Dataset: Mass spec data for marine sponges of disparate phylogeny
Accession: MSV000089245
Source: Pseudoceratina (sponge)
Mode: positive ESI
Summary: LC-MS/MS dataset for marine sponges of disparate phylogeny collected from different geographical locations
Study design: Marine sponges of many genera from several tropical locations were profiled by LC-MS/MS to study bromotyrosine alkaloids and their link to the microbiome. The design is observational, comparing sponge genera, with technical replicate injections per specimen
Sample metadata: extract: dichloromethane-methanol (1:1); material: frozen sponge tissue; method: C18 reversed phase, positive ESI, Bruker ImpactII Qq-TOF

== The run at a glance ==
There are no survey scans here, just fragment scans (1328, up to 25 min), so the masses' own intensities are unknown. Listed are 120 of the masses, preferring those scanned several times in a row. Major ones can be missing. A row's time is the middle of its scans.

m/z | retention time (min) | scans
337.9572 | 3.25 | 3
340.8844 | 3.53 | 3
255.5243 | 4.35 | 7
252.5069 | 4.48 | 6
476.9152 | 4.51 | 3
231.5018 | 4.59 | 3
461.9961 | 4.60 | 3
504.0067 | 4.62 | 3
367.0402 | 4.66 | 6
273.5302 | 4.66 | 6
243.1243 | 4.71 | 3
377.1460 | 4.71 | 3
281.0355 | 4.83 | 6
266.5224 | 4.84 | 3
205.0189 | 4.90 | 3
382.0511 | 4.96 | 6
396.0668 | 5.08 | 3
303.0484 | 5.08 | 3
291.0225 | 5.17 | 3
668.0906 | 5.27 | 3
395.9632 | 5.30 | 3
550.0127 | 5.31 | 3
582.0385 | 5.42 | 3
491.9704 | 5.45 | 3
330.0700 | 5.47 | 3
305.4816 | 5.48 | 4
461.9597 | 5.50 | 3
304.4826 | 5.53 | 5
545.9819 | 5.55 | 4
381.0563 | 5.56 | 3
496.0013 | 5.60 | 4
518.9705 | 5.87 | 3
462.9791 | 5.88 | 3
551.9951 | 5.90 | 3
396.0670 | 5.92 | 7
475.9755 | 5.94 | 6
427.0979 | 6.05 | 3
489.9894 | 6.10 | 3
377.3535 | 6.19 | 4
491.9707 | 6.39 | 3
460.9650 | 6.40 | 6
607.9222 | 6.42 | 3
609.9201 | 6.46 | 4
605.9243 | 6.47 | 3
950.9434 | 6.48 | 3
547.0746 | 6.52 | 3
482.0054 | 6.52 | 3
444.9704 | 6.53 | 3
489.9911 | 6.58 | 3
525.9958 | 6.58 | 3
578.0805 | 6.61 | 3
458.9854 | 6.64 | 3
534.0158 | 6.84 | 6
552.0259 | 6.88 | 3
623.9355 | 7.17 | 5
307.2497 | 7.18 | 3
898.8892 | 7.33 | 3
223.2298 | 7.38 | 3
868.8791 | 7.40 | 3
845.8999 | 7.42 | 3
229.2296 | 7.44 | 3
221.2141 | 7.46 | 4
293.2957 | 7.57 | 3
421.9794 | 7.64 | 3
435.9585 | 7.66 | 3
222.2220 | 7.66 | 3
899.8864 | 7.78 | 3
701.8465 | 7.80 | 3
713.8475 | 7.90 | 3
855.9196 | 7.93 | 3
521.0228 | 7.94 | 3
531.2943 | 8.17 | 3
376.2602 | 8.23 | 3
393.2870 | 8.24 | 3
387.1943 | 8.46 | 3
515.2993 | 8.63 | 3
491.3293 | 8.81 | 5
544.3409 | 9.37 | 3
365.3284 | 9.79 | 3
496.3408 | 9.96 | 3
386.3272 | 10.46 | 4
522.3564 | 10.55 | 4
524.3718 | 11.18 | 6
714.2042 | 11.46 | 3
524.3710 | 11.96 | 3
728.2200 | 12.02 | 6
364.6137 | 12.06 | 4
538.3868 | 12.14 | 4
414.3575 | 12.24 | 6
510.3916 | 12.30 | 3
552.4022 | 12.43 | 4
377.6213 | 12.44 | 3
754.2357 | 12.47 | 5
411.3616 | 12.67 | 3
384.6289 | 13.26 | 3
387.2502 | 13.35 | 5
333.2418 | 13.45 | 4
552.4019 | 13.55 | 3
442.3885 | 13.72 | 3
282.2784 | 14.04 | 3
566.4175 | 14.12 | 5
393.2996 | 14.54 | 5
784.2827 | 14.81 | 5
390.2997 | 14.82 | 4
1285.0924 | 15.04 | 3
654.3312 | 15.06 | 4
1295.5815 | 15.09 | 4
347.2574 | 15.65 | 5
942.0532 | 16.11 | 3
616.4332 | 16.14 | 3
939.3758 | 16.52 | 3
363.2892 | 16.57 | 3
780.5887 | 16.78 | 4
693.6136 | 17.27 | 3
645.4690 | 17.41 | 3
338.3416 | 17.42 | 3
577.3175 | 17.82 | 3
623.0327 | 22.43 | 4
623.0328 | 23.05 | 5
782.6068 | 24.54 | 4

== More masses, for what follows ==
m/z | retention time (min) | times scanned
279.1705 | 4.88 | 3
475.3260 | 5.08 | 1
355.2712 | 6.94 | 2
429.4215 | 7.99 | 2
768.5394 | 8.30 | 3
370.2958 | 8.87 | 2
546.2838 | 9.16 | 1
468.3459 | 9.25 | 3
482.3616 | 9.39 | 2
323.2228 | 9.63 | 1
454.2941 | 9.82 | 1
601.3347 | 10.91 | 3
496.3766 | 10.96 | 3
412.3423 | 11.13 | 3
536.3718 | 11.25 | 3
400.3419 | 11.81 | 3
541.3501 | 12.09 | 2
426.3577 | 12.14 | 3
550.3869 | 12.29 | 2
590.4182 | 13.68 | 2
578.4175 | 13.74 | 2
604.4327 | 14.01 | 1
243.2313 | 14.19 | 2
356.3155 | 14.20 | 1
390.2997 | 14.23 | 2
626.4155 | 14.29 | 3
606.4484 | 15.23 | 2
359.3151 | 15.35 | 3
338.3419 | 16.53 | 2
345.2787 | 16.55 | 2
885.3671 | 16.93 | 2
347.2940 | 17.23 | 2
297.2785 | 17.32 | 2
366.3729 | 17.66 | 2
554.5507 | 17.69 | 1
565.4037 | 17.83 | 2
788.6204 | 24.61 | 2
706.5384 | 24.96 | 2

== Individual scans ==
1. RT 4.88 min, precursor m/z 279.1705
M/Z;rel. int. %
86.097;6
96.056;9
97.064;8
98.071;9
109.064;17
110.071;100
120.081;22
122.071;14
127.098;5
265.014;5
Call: [M+H]+ of C15H22N2O3; a weak lead is 2-[[(2S)-2-amino-3-phenylpropanoyl]amino]hexanoic acid, CCCCC(NC(=O)C(N)Cc1ccccc1)C(=O)O or something close to it. A better scan would help confirm this. Confidence 0.52.
Annotated peaks: 86.097: C5H12N+ | 97.064: C6H9O+ | 109.064: C7H9O+ | 120.081: C8H10N+

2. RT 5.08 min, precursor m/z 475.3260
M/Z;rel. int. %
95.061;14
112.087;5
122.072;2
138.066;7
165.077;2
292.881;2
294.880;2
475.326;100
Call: Likely O=C1CCCCCNC(=O)CCCCCNC(=O)CCCCCNC(=O)CCCCCN1 (C24H44N4O4, [M+Na]+). Confidence 0.73. Likely class: Lactams. This ion alone may not settle the call.
Annotated peaks: 95.061: C5H7N2+ | 112.087: C5H10N3+ | 122.072: C6H8N3+ | 138.066: C6H8N3O+ | 165.077: C7H9N4O+ | 475.326: C24H44N4NaO4+ precursor

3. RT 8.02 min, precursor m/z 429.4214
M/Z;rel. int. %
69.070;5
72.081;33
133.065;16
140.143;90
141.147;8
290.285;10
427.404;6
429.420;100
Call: Likely CC(C)=CCNCCCCN(CC=C(C)C)CC1C(C)=CCC2C(C)(C)CCCC12C (C29H52N2, [M+H]+). Confidence 0.72.
Candidates for C29H52N2 [M+H]+, with the chance of each: CC(C)=CCNCCCCN(CC=C(C)C)CC1C(C)=CCC2C(C)(C)CCCC12C (0.72) | not listed (0.28)
Annotated peaks: 69.070: C5H9+ | 72.081: C4H10N+ | 140.143: C9H18N+ | 290.285: C20H36N+ | 429.420: C29H53N2+ precursor

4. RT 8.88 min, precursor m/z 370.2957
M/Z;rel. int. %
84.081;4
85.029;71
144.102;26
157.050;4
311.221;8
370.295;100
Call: CAR 14:1, C21H39NO4, [M+H]+; acylcarnitine by its class-specific fragments.
Annotated peaks: 84.081: C5H10N+ | 85.029: C4H5O2+ | 144.102: C7H14NO2+ | 157.050: C7H9O4+ | 311.221: C18H31O4+ | 370.295: C21H40NO4+ precursor

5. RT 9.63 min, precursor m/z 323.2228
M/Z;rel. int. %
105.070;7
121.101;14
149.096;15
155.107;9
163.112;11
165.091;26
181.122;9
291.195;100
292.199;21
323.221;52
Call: A weak lead: FA 18:4;O2 methyl ester, C19H30O4, [M+H]+. Confidence 0.53.
Annotated peaks: 105.070: C8H9+ | 121.101: C9H13+ | 149.096: C10H13O+ | 155.107: C9H15O2+ | 163.112: C11H15O+ | 165.091: C10H13O2+ | 181.122: C11H17O2+ | 291.195: C18H27O3+ | 323.221: C19H31O4+ precursor

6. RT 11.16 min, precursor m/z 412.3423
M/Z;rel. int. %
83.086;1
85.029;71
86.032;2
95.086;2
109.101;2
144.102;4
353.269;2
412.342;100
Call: Level 3: CAR 17:1 | C24H45NO4 | [M+H]+.
Annotated peaks: 85.029: C4H5O2+ | 144.102: C7H14NO2+ | 412.342: C24H46NO4+ precursor

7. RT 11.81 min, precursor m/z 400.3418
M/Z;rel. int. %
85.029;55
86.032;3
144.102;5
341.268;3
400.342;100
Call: CAR 16:0, C23H45NO4, [M+H]+; acylcarnitine by its class-specific fragments. The spectrum gives chain length, not branching or attachment site.
Annotated peaks: 85.029: C4H5O2+ | 144.102: C7H14NO2+ | 341.268: C20H37O4+ | 400.342: C23H46NO4+ precursor

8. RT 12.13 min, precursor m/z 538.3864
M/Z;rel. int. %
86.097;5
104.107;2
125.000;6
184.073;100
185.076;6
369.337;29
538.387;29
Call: [M+H]+ of LPC 19:0, C27H56NO7P (rule-based lipid annotation). The spectrum gives chain length, not branching or attachment site.
Annotated peaks: 86.097: C5H12N+ | 125.000: C2H6O4P+ | 184.073: C5H15NO4P+ | 369.337: C23H45O3+ | 538.387: C27H57NO7P+ precursor

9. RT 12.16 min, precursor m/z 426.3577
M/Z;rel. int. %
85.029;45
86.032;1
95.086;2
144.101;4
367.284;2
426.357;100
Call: CAR 18:1, C25H47NO4, [M+H]+; acylcarnitine by its class-specific fragments. Double-bond position and branching are not determined.
Annotated peaks: 85.029: C4H5O2+ | 144.101: C7H14NO2+ | 426.357: C25H48NO4+ precursor

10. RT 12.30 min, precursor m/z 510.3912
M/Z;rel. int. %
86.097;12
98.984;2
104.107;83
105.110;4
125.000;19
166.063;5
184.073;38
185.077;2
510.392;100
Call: Lipid LPC O-18:0 (C26H56NO6P, [M+H]+), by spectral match.
Annotated peaks: 86.097: C5H12N+ | 98.984: H4O4P+ | 104.107: C5H14NO+ | 125.000: C2H6O4P+ | 166.063: C5H13NO3P+ | 184.073: C5H15NO4P+ | 510.392: C26H57NO6P+ precursor

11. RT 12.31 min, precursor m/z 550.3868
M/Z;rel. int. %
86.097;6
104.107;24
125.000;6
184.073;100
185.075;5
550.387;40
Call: [M+H]+ of LPC 20:1, C28H56NO7P (rule-based lipid annotation).
Annotated peaks: 86.097: C5H12N+ | 104.107: C5H14NO+ | 125.000: C2H6O4P+ | 184.073: C5H15NO4P+ | 550.387: C28H57NO7P+ precursor

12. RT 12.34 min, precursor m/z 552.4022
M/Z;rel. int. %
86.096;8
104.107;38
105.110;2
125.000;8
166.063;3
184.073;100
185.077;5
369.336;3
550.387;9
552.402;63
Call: Lipid: LPC 20:0 (C28H58NO7P, [M+H]+). The spectrum gives chain length, not branching or attachment site.
Annotated peaks: 86.096: C5H12N+ | 104.107: C5H14NO+ | 125.000: C2H6O4P+ | 184.073: C5H15NO4P+ | 552.402: C28H59NO7P+ precursor

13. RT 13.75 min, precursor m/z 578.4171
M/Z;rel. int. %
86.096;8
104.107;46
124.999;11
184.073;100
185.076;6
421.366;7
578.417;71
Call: Lipid: LPC 22:1 (C30H60NO7P, [M+H]+).
Annotated peaks: 86.096: C5H12N+ | 104.107: C5H14NO+ | 124.999: C2H6O4P+ | 184.073: C5H15NO4P+ | 421.366: C27H49O3+ | 578.417: C30H61NO7P+ precursor

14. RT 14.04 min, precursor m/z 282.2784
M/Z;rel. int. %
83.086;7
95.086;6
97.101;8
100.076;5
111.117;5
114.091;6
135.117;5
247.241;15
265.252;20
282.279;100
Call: C18H35NO, seen as [M+H]+: FA 18:1 amide. The chain is known only by its carbons and double bonds.
Annotated peaks: 83.086: C6H11+ | 95.086: C7H11+ | 97.101: C7H13+ | 100.076: C5H10NO+ | 111.117: C8H15+ | 114.091: C6H12NO+ | 135.117: C10H15+ | 247.241: C18H31+ | 265.252: C18H33O+ | 282.279: C18H36NO+ precursor

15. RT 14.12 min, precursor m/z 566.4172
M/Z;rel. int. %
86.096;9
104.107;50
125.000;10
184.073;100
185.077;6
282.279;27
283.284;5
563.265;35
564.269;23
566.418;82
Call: Fragments are those of a lysophosphatidylcholine. Mass fits LPC 21:0, C29H60NO7P, as [M+H]+. Branching and the place of the chain on the backbone are not determined.
Annotated peaks: 86.096: C5H12N+ | 104.107: C5H14NO+ | 125.000: C2H6O4P+ | 184.073: C5H15NO4P+ | 282.279: C18H36NO+ | 566.418: C29H61NO7P+ precursor

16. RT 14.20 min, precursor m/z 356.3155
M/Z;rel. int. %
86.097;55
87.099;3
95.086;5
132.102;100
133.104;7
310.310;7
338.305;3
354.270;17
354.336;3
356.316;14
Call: Level 2: C21H41NO3 | [M+H]+ | CCCCCCCCCCCCCCC(=O)NC(CC(C)C)C(=O)O Chain isomers are possible.
Annotated peaks: 86.097: C5H12N+ | 95.086: C7H11+ | 132.102: C6H14NO2+ | 310.310: C20H40NO+ | 338.305: C21H40NO2+ | 356.316: C21H42NO3+ precursor

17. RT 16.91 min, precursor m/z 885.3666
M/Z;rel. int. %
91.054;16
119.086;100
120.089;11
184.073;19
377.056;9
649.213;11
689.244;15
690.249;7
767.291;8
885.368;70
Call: Tentatively CC(C)(c1ccccc1)c1ccc(OP2(=O)OCC3(CO2)COP(=O)(Oc2ccc(C(C)(C)c4ccccc4)cc2C(C)(C)c2ccccc2)OC3)c(C(C)(C)c2ccccc2)c1 (C53H58O8P2, [M+H]+). A better scan would help confirm this. Confidence 0.52.
Candidates for C53H58O8P2 [M+H]+, with the chance of each: CC(C)(c1ccccc1)c1ccc(OP2(=O)OCC3(CO2)COP(=O)(Oc2ccc(C(C)(C)c4ccccc4)cc2C(C)(C)c2ccccc2)OC3)c(C(C)(C)c2ccccc2)c1 (0.52) | not listed (0.48)
Annotated peaks: 91.054: C7H7+ | 119.086: C9H11+ | 885.368: C53H59O8P2+ precursor

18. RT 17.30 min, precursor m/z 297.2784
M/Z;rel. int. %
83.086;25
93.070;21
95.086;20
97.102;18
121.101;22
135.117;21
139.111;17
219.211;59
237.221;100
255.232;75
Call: A weak lead: FA 16:1 ester of isopropanol, C19H36O2, [M+H]+. Confidence 0.56.
Annotated peaks: 83.086: C6H11+ | 93.070: C7H9+ | 95.086: C7H11+ | 97.102: C7H13+ | 121.101: C9H13+ | 135.117: C10H15+ | 139.111: C9H15O+ | 219.211: C16H27+ | 237.221: C16H29O+ | 255.232: C16H31O2+

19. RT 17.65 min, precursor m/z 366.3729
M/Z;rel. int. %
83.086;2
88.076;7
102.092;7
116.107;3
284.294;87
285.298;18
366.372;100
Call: [M+H]+ of C24H47NO; probably N-cyclohexyloctadecanamide, CCCCCCCCCCCCCCCCCC(=O)NC1CCCCC1 or a near isomer. Confidence 0.78.
Annotated peaks: 88.076: C4H10NO+ | 102.092: C5H12NO+ | 284.294: C18H38NO+ | 366.372: C24H48NO+ precursor

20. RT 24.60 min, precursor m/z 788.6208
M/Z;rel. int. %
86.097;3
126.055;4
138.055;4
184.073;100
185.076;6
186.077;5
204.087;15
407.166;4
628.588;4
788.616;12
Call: Lipid: PC 36:1 (C44H86NO8P, [M+H]+). Only the total of carbons and double bonds is known.
Annotated peaks: 126.055: C6H8NO2+ | 138.055: C7H8NO2+ | 184.073: C5H15NO4P+ | 204.087: C8H14NO5+ | 628.588: C38H78NO5+ | 788.616: C44H87NO8P+ precursor

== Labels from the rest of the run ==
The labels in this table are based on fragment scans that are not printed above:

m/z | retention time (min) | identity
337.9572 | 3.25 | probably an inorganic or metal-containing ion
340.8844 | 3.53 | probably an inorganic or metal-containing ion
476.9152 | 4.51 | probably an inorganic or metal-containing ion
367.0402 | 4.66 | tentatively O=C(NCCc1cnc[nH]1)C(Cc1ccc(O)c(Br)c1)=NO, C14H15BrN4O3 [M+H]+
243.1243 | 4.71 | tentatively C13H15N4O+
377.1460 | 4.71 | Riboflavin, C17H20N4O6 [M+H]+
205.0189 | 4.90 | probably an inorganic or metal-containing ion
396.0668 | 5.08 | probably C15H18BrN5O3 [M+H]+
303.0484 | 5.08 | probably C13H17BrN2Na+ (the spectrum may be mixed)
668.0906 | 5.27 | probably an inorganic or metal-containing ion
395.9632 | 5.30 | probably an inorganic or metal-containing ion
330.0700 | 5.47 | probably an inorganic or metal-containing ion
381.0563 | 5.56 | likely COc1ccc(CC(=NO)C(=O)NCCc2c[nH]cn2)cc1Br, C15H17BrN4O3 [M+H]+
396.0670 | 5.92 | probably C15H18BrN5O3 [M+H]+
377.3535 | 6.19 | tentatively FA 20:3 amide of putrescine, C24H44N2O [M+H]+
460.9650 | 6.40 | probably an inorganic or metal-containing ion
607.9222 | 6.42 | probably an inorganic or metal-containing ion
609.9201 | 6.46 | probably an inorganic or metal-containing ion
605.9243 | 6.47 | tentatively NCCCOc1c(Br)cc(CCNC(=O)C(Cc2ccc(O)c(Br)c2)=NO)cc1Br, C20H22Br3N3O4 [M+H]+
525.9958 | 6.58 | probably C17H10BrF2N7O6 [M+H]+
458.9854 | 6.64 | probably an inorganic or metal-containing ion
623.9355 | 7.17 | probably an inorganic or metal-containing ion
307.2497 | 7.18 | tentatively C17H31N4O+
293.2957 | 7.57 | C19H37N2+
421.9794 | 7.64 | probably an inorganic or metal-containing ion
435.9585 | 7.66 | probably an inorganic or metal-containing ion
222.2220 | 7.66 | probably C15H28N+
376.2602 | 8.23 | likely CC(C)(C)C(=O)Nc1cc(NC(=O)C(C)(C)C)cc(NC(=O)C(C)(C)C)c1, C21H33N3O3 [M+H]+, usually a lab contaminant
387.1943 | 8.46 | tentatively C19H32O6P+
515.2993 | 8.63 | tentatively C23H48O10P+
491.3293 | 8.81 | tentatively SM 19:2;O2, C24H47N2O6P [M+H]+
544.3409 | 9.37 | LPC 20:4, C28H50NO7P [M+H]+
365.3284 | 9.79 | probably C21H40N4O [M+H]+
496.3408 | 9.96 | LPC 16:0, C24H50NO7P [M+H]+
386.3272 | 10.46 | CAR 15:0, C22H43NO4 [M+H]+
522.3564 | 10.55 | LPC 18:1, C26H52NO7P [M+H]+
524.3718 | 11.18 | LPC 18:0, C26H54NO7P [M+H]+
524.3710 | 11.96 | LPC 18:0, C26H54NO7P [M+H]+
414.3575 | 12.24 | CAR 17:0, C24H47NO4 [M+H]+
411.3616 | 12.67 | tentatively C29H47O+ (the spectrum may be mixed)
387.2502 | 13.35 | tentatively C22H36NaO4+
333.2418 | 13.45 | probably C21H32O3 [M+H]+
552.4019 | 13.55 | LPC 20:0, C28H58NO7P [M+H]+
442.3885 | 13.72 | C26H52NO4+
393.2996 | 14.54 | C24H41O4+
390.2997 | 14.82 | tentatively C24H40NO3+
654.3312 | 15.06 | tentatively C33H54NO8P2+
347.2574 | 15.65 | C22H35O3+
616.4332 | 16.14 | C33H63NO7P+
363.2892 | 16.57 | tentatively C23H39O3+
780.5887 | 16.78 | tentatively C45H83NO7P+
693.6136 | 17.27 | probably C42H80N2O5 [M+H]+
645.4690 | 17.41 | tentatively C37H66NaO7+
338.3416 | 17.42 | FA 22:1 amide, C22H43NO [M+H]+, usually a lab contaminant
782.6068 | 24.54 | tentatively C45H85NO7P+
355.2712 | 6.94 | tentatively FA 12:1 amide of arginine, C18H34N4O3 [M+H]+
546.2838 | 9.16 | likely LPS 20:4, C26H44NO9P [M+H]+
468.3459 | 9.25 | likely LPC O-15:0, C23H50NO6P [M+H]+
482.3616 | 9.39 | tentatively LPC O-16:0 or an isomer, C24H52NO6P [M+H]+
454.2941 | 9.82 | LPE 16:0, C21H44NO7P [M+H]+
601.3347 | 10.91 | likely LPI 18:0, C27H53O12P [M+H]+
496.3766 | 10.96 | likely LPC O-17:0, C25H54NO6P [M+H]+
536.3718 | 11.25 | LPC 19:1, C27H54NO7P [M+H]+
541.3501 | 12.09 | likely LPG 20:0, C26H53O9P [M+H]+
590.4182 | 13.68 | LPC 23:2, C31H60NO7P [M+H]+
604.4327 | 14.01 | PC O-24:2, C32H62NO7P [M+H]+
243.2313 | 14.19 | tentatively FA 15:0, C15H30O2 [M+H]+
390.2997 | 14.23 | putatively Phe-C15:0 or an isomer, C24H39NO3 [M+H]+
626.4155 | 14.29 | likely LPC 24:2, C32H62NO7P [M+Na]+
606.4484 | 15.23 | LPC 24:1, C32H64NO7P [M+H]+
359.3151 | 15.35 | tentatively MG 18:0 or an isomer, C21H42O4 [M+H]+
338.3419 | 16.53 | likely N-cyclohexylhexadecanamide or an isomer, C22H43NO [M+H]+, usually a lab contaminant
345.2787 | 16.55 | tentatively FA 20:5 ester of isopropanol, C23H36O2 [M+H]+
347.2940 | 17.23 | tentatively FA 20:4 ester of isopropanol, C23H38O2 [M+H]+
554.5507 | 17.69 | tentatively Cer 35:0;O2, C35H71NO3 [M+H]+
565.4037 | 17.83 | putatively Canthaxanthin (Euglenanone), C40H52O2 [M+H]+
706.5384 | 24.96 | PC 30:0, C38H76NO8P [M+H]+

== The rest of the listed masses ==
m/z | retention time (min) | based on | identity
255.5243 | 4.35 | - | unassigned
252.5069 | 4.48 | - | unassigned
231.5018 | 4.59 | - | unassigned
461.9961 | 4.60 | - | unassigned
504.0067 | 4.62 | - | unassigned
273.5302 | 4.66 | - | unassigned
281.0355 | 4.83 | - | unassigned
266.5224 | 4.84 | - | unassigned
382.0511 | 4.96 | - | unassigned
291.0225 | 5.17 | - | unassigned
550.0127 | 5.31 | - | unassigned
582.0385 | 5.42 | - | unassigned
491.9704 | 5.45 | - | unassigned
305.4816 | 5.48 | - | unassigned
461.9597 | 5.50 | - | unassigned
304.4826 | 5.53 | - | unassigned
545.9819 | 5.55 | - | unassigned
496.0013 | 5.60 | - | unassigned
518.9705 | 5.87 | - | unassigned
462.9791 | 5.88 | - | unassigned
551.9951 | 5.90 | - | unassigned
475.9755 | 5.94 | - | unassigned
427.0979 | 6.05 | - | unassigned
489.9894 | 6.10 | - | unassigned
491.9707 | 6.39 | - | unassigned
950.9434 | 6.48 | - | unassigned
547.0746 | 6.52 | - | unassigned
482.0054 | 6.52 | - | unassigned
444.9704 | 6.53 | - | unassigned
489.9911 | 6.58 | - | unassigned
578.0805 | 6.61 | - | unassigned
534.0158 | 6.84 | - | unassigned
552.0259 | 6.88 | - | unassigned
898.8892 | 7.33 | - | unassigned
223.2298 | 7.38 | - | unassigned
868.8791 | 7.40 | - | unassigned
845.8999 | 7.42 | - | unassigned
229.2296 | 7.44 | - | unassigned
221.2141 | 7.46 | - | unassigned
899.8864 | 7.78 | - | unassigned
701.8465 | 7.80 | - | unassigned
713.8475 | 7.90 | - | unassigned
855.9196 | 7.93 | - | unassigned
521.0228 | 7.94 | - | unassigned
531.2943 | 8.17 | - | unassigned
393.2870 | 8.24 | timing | probably [M+NH4]+ of the molecule that gives 376.2602 (C21H33N3O3), usually a lab contaminant
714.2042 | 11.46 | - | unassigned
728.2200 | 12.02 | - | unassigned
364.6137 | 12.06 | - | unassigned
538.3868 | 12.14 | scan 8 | LPC 19:0, C27H56NO7P [M+H]+
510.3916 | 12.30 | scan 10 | putatively LPC O-18:0, C26H56NO6P [M+H]+
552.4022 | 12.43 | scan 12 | LPC 20:0, C28H58NO7P [M+H]+
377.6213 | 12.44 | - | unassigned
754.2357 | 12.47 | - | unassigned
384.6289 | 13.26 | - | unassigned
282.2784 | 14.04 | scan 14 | putatively FA 18:1 amide, C18H35NO [M+H]+, usually a lab contaminant
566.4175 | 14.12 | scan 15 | LPC 21:0, C29H60NO7P [M+H]+
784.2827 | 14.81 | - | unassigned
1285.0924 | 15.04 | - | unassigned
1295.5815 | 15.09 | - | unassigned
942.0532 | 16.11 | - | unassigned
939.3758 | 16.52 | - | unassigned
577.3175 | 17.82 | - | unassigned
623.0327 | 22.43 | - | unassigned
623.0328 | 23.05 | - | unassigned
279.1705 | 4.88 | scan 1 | tentatively 2-[[(2S)-2-amino-3-phenylpropanoyl]amino]hexanoic acid or an isomer, C15H22N2O3 [M+H]+
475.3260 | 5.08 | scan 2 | likely O=C1CCCCCNC(=O)CCCCCNC(=O)CCCCCNC(=O)CCCCCN1, C24H44N4O4 [M+Na]+, usually a lab contaminant
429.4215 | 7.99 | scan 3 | likely CC(C)=CCNCCCCN(CC=C(C)C)CC1C(C)=CCC2C(C)(C)CCCC12C, C29H52N2 [M+H]+
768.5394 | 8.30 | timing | probably [2M+NH4]+ of the molecule that gives 376.2602 (C21H33N3O3), usually a lab contaminant
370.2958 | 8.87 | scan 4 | CAR 14:1, C21H39NO4 [M+H]+
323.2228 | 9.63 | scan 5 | tentatively FA 18:4;O2 methyl ester, C19H30O4 [M+H]+
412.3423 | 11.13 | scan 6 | CAR 17:1, C24H45NO4 [M+H]+
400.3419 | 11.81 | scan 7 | CAR 16:0, C23H45NO4 [M+H]+
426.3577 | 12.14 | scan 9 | CAR 18:1, C25H47NO4 [M+H]+
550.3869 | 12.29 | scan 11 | LPC 20:1, C28H56NO7P [M+H]+
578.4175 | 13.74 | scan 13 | LPC 22:1, C30H60NO7P [M+H]+
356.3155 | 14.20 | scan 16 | putatively CCCCCCCCCCCCCCC(=O)NC(CC(C)C)C(=O)O or an isomer, C21H41NO3 [M+H]+
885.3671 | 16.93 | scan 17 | tentatively CC(C)(c1ccccc1)c1ccc(OP2(=O)OCC3(CO2)COP(=O)(Oc2ccc(C(C)(C)c4ccccc4)cc2C(C)(C)c2ccccc2)OC3)c(C(C)(C)c2ccccc2)c1, C53H58O8P2 [M+H]+, usually a lab contaminant
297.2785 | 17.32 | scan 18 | tentatively FA 16:1 ester of isopropanol, C19H36O2 [M+H]+
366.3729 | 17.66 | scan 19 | likely N-cyclohexyloctadecanamide or an isomer, C24H47NO [M+H]+, usually a lab contaminant
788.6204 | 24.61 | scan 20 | PC 36:1, C44H86NO8P [M+H]+

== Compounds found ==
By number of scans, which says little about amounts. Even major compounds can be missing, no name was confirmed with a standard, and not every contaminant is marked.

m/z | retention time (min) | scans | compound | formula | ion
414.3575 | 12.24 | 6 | CAR 17:0 | C24H47NO4 | [M+H]+
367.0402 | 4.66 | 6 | tentatively O=C(NCCc1cnc[nH]1)C(Cc1ccc(O)c(Br)c1)=NO | C14H15BrN4O3 | [M+H]+
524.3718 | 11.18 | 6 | LPC 18:0 | C26H54NO7P | [M+H]+
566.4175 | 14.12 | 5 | LPC 21:0 | C29H60NO7P | [M+H]+
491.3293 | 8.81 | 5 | tentatively SM 19:2;O2 | C24H47N2O6P | [M+H]+
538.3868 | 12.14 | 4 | LPC 19:0 | C27H56NO7P | [M+H]+
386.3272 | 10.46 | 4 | CAR 15:0 | C22H43NO4 | [M+H]+
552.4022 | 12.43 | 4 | LPC 20:0 | C28H58NO7P | [M+H]+
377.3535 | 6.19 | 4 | tentatively FA 20:3 amide of putrescine | C24H44N2O | [M+H]+
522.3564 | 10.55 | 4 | LPC 18:1 | C26H52NO7P | [M+H]+
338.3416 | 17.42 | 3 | FA 22:1 amide, usually a lab contaminant | C22H43NO | [M+H]+
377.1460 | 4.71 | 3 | Riboflavin | C17H20N4O6 | [M+H]+
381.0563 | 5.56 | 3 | likely COc1ccc(CC(=NO)C(=O)NCCc2c[nH]cn2)cc1Br | C15H17BrN4O3 | [M+H]+
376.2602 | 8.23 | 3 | likely CC(C)(C)C(=O)Nc1cc(NC(=O)C(C)(C)C)cc(NC(=O)C(C)(C)C)c1, usually a lab contaminant | C21H33N3O3 | [M+H]+
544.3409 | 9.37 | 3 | LPC 20:4 | C28H50NO7P | [M+H]+
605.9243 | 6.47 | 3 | tentatively NCCCOc1c(Br)cc(CCNC(=O)C(Cc2ccc(O)c(Br)c2)=NO)cc1Br | C20H22Br3N3O4 | [M+H]+
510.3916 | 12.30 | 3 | putatively LPC O-18:0 | C26H56NO6P | [M+H]+
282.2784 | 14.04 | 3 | putatively FA 18:1 amide, usually a lab contaminant | C18H35NO | [M+H]+
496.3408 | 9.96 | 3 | LPC 16:0 | C24H50NO7P | [M+H]+
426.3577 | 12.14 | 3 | CAR 18:1 | C25H47NO4 | [M+H]+
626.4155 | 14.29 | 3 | likely LPC 24:2 | C32H62NO7P | [M+Na]+
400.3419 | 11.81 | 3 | CAR 16:0 | C23H45NO4 | [M+H]+
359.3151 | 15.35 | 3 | tentatively MG 18:0 or an isomer | C21H42O4 | [M+H]+
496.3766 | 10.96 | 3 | likely LPC O-17:0 | C25H54NO6P | [M+H]+
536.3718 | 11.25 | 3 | LPC 19:1 | C27H54NO7P | [M+H]+
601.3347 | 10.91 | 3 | likely LPI 18:0 | C27H53O12P | [M+H]+
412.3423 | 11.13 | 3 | CAR 17:1 | C24H45NO4 | [M+H]+
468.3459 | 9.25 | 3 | likely LPC O-15:0 | C23H50NO6P | [M+H]+
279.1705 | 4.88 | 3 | tentatively 2-[[(2S)-2-amino-3-phenylpropanoyl]amino]hexanoic acid or an isomer | C15H22N2O3 | [M+H]+
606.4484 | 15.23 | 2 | LPC 24:1 | C32H64NO7P | [M+H]+
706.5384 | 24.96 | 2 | PC 30:0 | C38H76NO8P | [M+H]+
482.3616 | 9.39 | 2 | tentatively LPC O-16:0 or an isomer | C24H52NO6P | [M+H]+
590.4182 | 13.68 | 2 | LPC 23:2 | C31H60NO7P | [M+H]+
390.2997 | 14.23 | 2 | putatively Phe-C15:0 or an isomer | C24H39NO3 | [M+H]+
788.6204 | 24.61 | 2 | PC 36:1 | C44H86NO8P | [M+H]+
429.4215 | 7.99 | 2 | likely CC(C)=CCNCCCCN(CC=C(C)C)CC1C(C)=CCC2C(C)(C)CCCC12C | C29H52N2 | [M+H]+
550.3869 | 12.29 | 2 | LPC 20:1 | C28H56NO7P | [M+H]+
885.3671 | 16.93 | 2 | tentatively CC(C)(c1ccccc1)c1ccc(OP2(=O)OCC3(CO2)COP(=O)(Oc2ccc(C(C)(C)c4ccccc4)cc2C(C)(C)c2ccccc2)OC3)c(C(C)(C)c2ccccc2)c1, usually a lab contaminant | C53H58O8P2 | [M+H]+
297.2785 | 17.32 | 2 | tentatively FA 16:1 ester of isopropanol | C19H36O2 | [M+H]+
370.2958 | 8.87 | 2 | CAR 14:1 | C21H39NO4 | [M+H]+
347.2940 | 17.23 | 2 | tentatively FA 20:4 ester of isopropanol | C23H38O2 | [M+H]+
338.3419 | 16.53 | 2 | likely N-cyclohexylhexadecanamide or an isomer, usually a lab contaminant | C22H43NO | [M+H]+
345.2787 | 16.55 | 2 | tentatively FA 20:5 ester of isopropanol | C23H36O2 | [M+H]+
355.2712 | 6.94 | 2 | tentatively FA 12:1 amide of arginine | C18H34N4O3 | [M+H]+
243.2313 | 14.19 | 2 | tentatively FA 15:0 | C15H30O2 | [M+H]+
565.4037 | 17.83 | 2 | putatively Canthaxanthin (Euglenanone) | C40H52O2 | [M+H]+
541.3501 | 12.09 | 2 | likely LPG 20:0 | C26H53O9P | [M+H]+
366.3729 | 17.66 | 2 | likely N-cyclohexyloctadecanamide or an isomer, usually a lab contaminant | C24H47NO | [M+H]+
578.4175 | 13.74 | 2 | LPC 22:1 | C30H60NO7P | [M+H]+
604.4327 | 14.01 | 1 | PC O-24:2 | C32H62NO7P | [M+H]+
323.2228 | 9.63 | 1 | tentatively FA 18:4;O2 methyl ester | C19H30O4 | [M+H]+
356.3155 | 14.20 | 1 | putatively CCCCCCCCCCCCCCC(=O)NC(CC(C)C)C(=O)O or an isomer | C21H41NO3 | [M+H]+
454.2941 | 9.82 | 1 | LPE 16:0 | C21H44NO7P | [M+H]+
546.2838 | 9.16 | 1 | likely LPS 20:4 | C26H44NO9P | [M+H]+
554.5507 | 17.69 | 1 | tentatively Cer 35:0;O2 | C35H71NO3 | [M+H]+
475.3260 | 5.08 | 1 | likely O=C1CCCCCNC(=O)CCCCCNC(=O)CCCCCNC(=O)CCCCCN1, usually a lab contaminant | C24H44N4O4 | [M+Na]+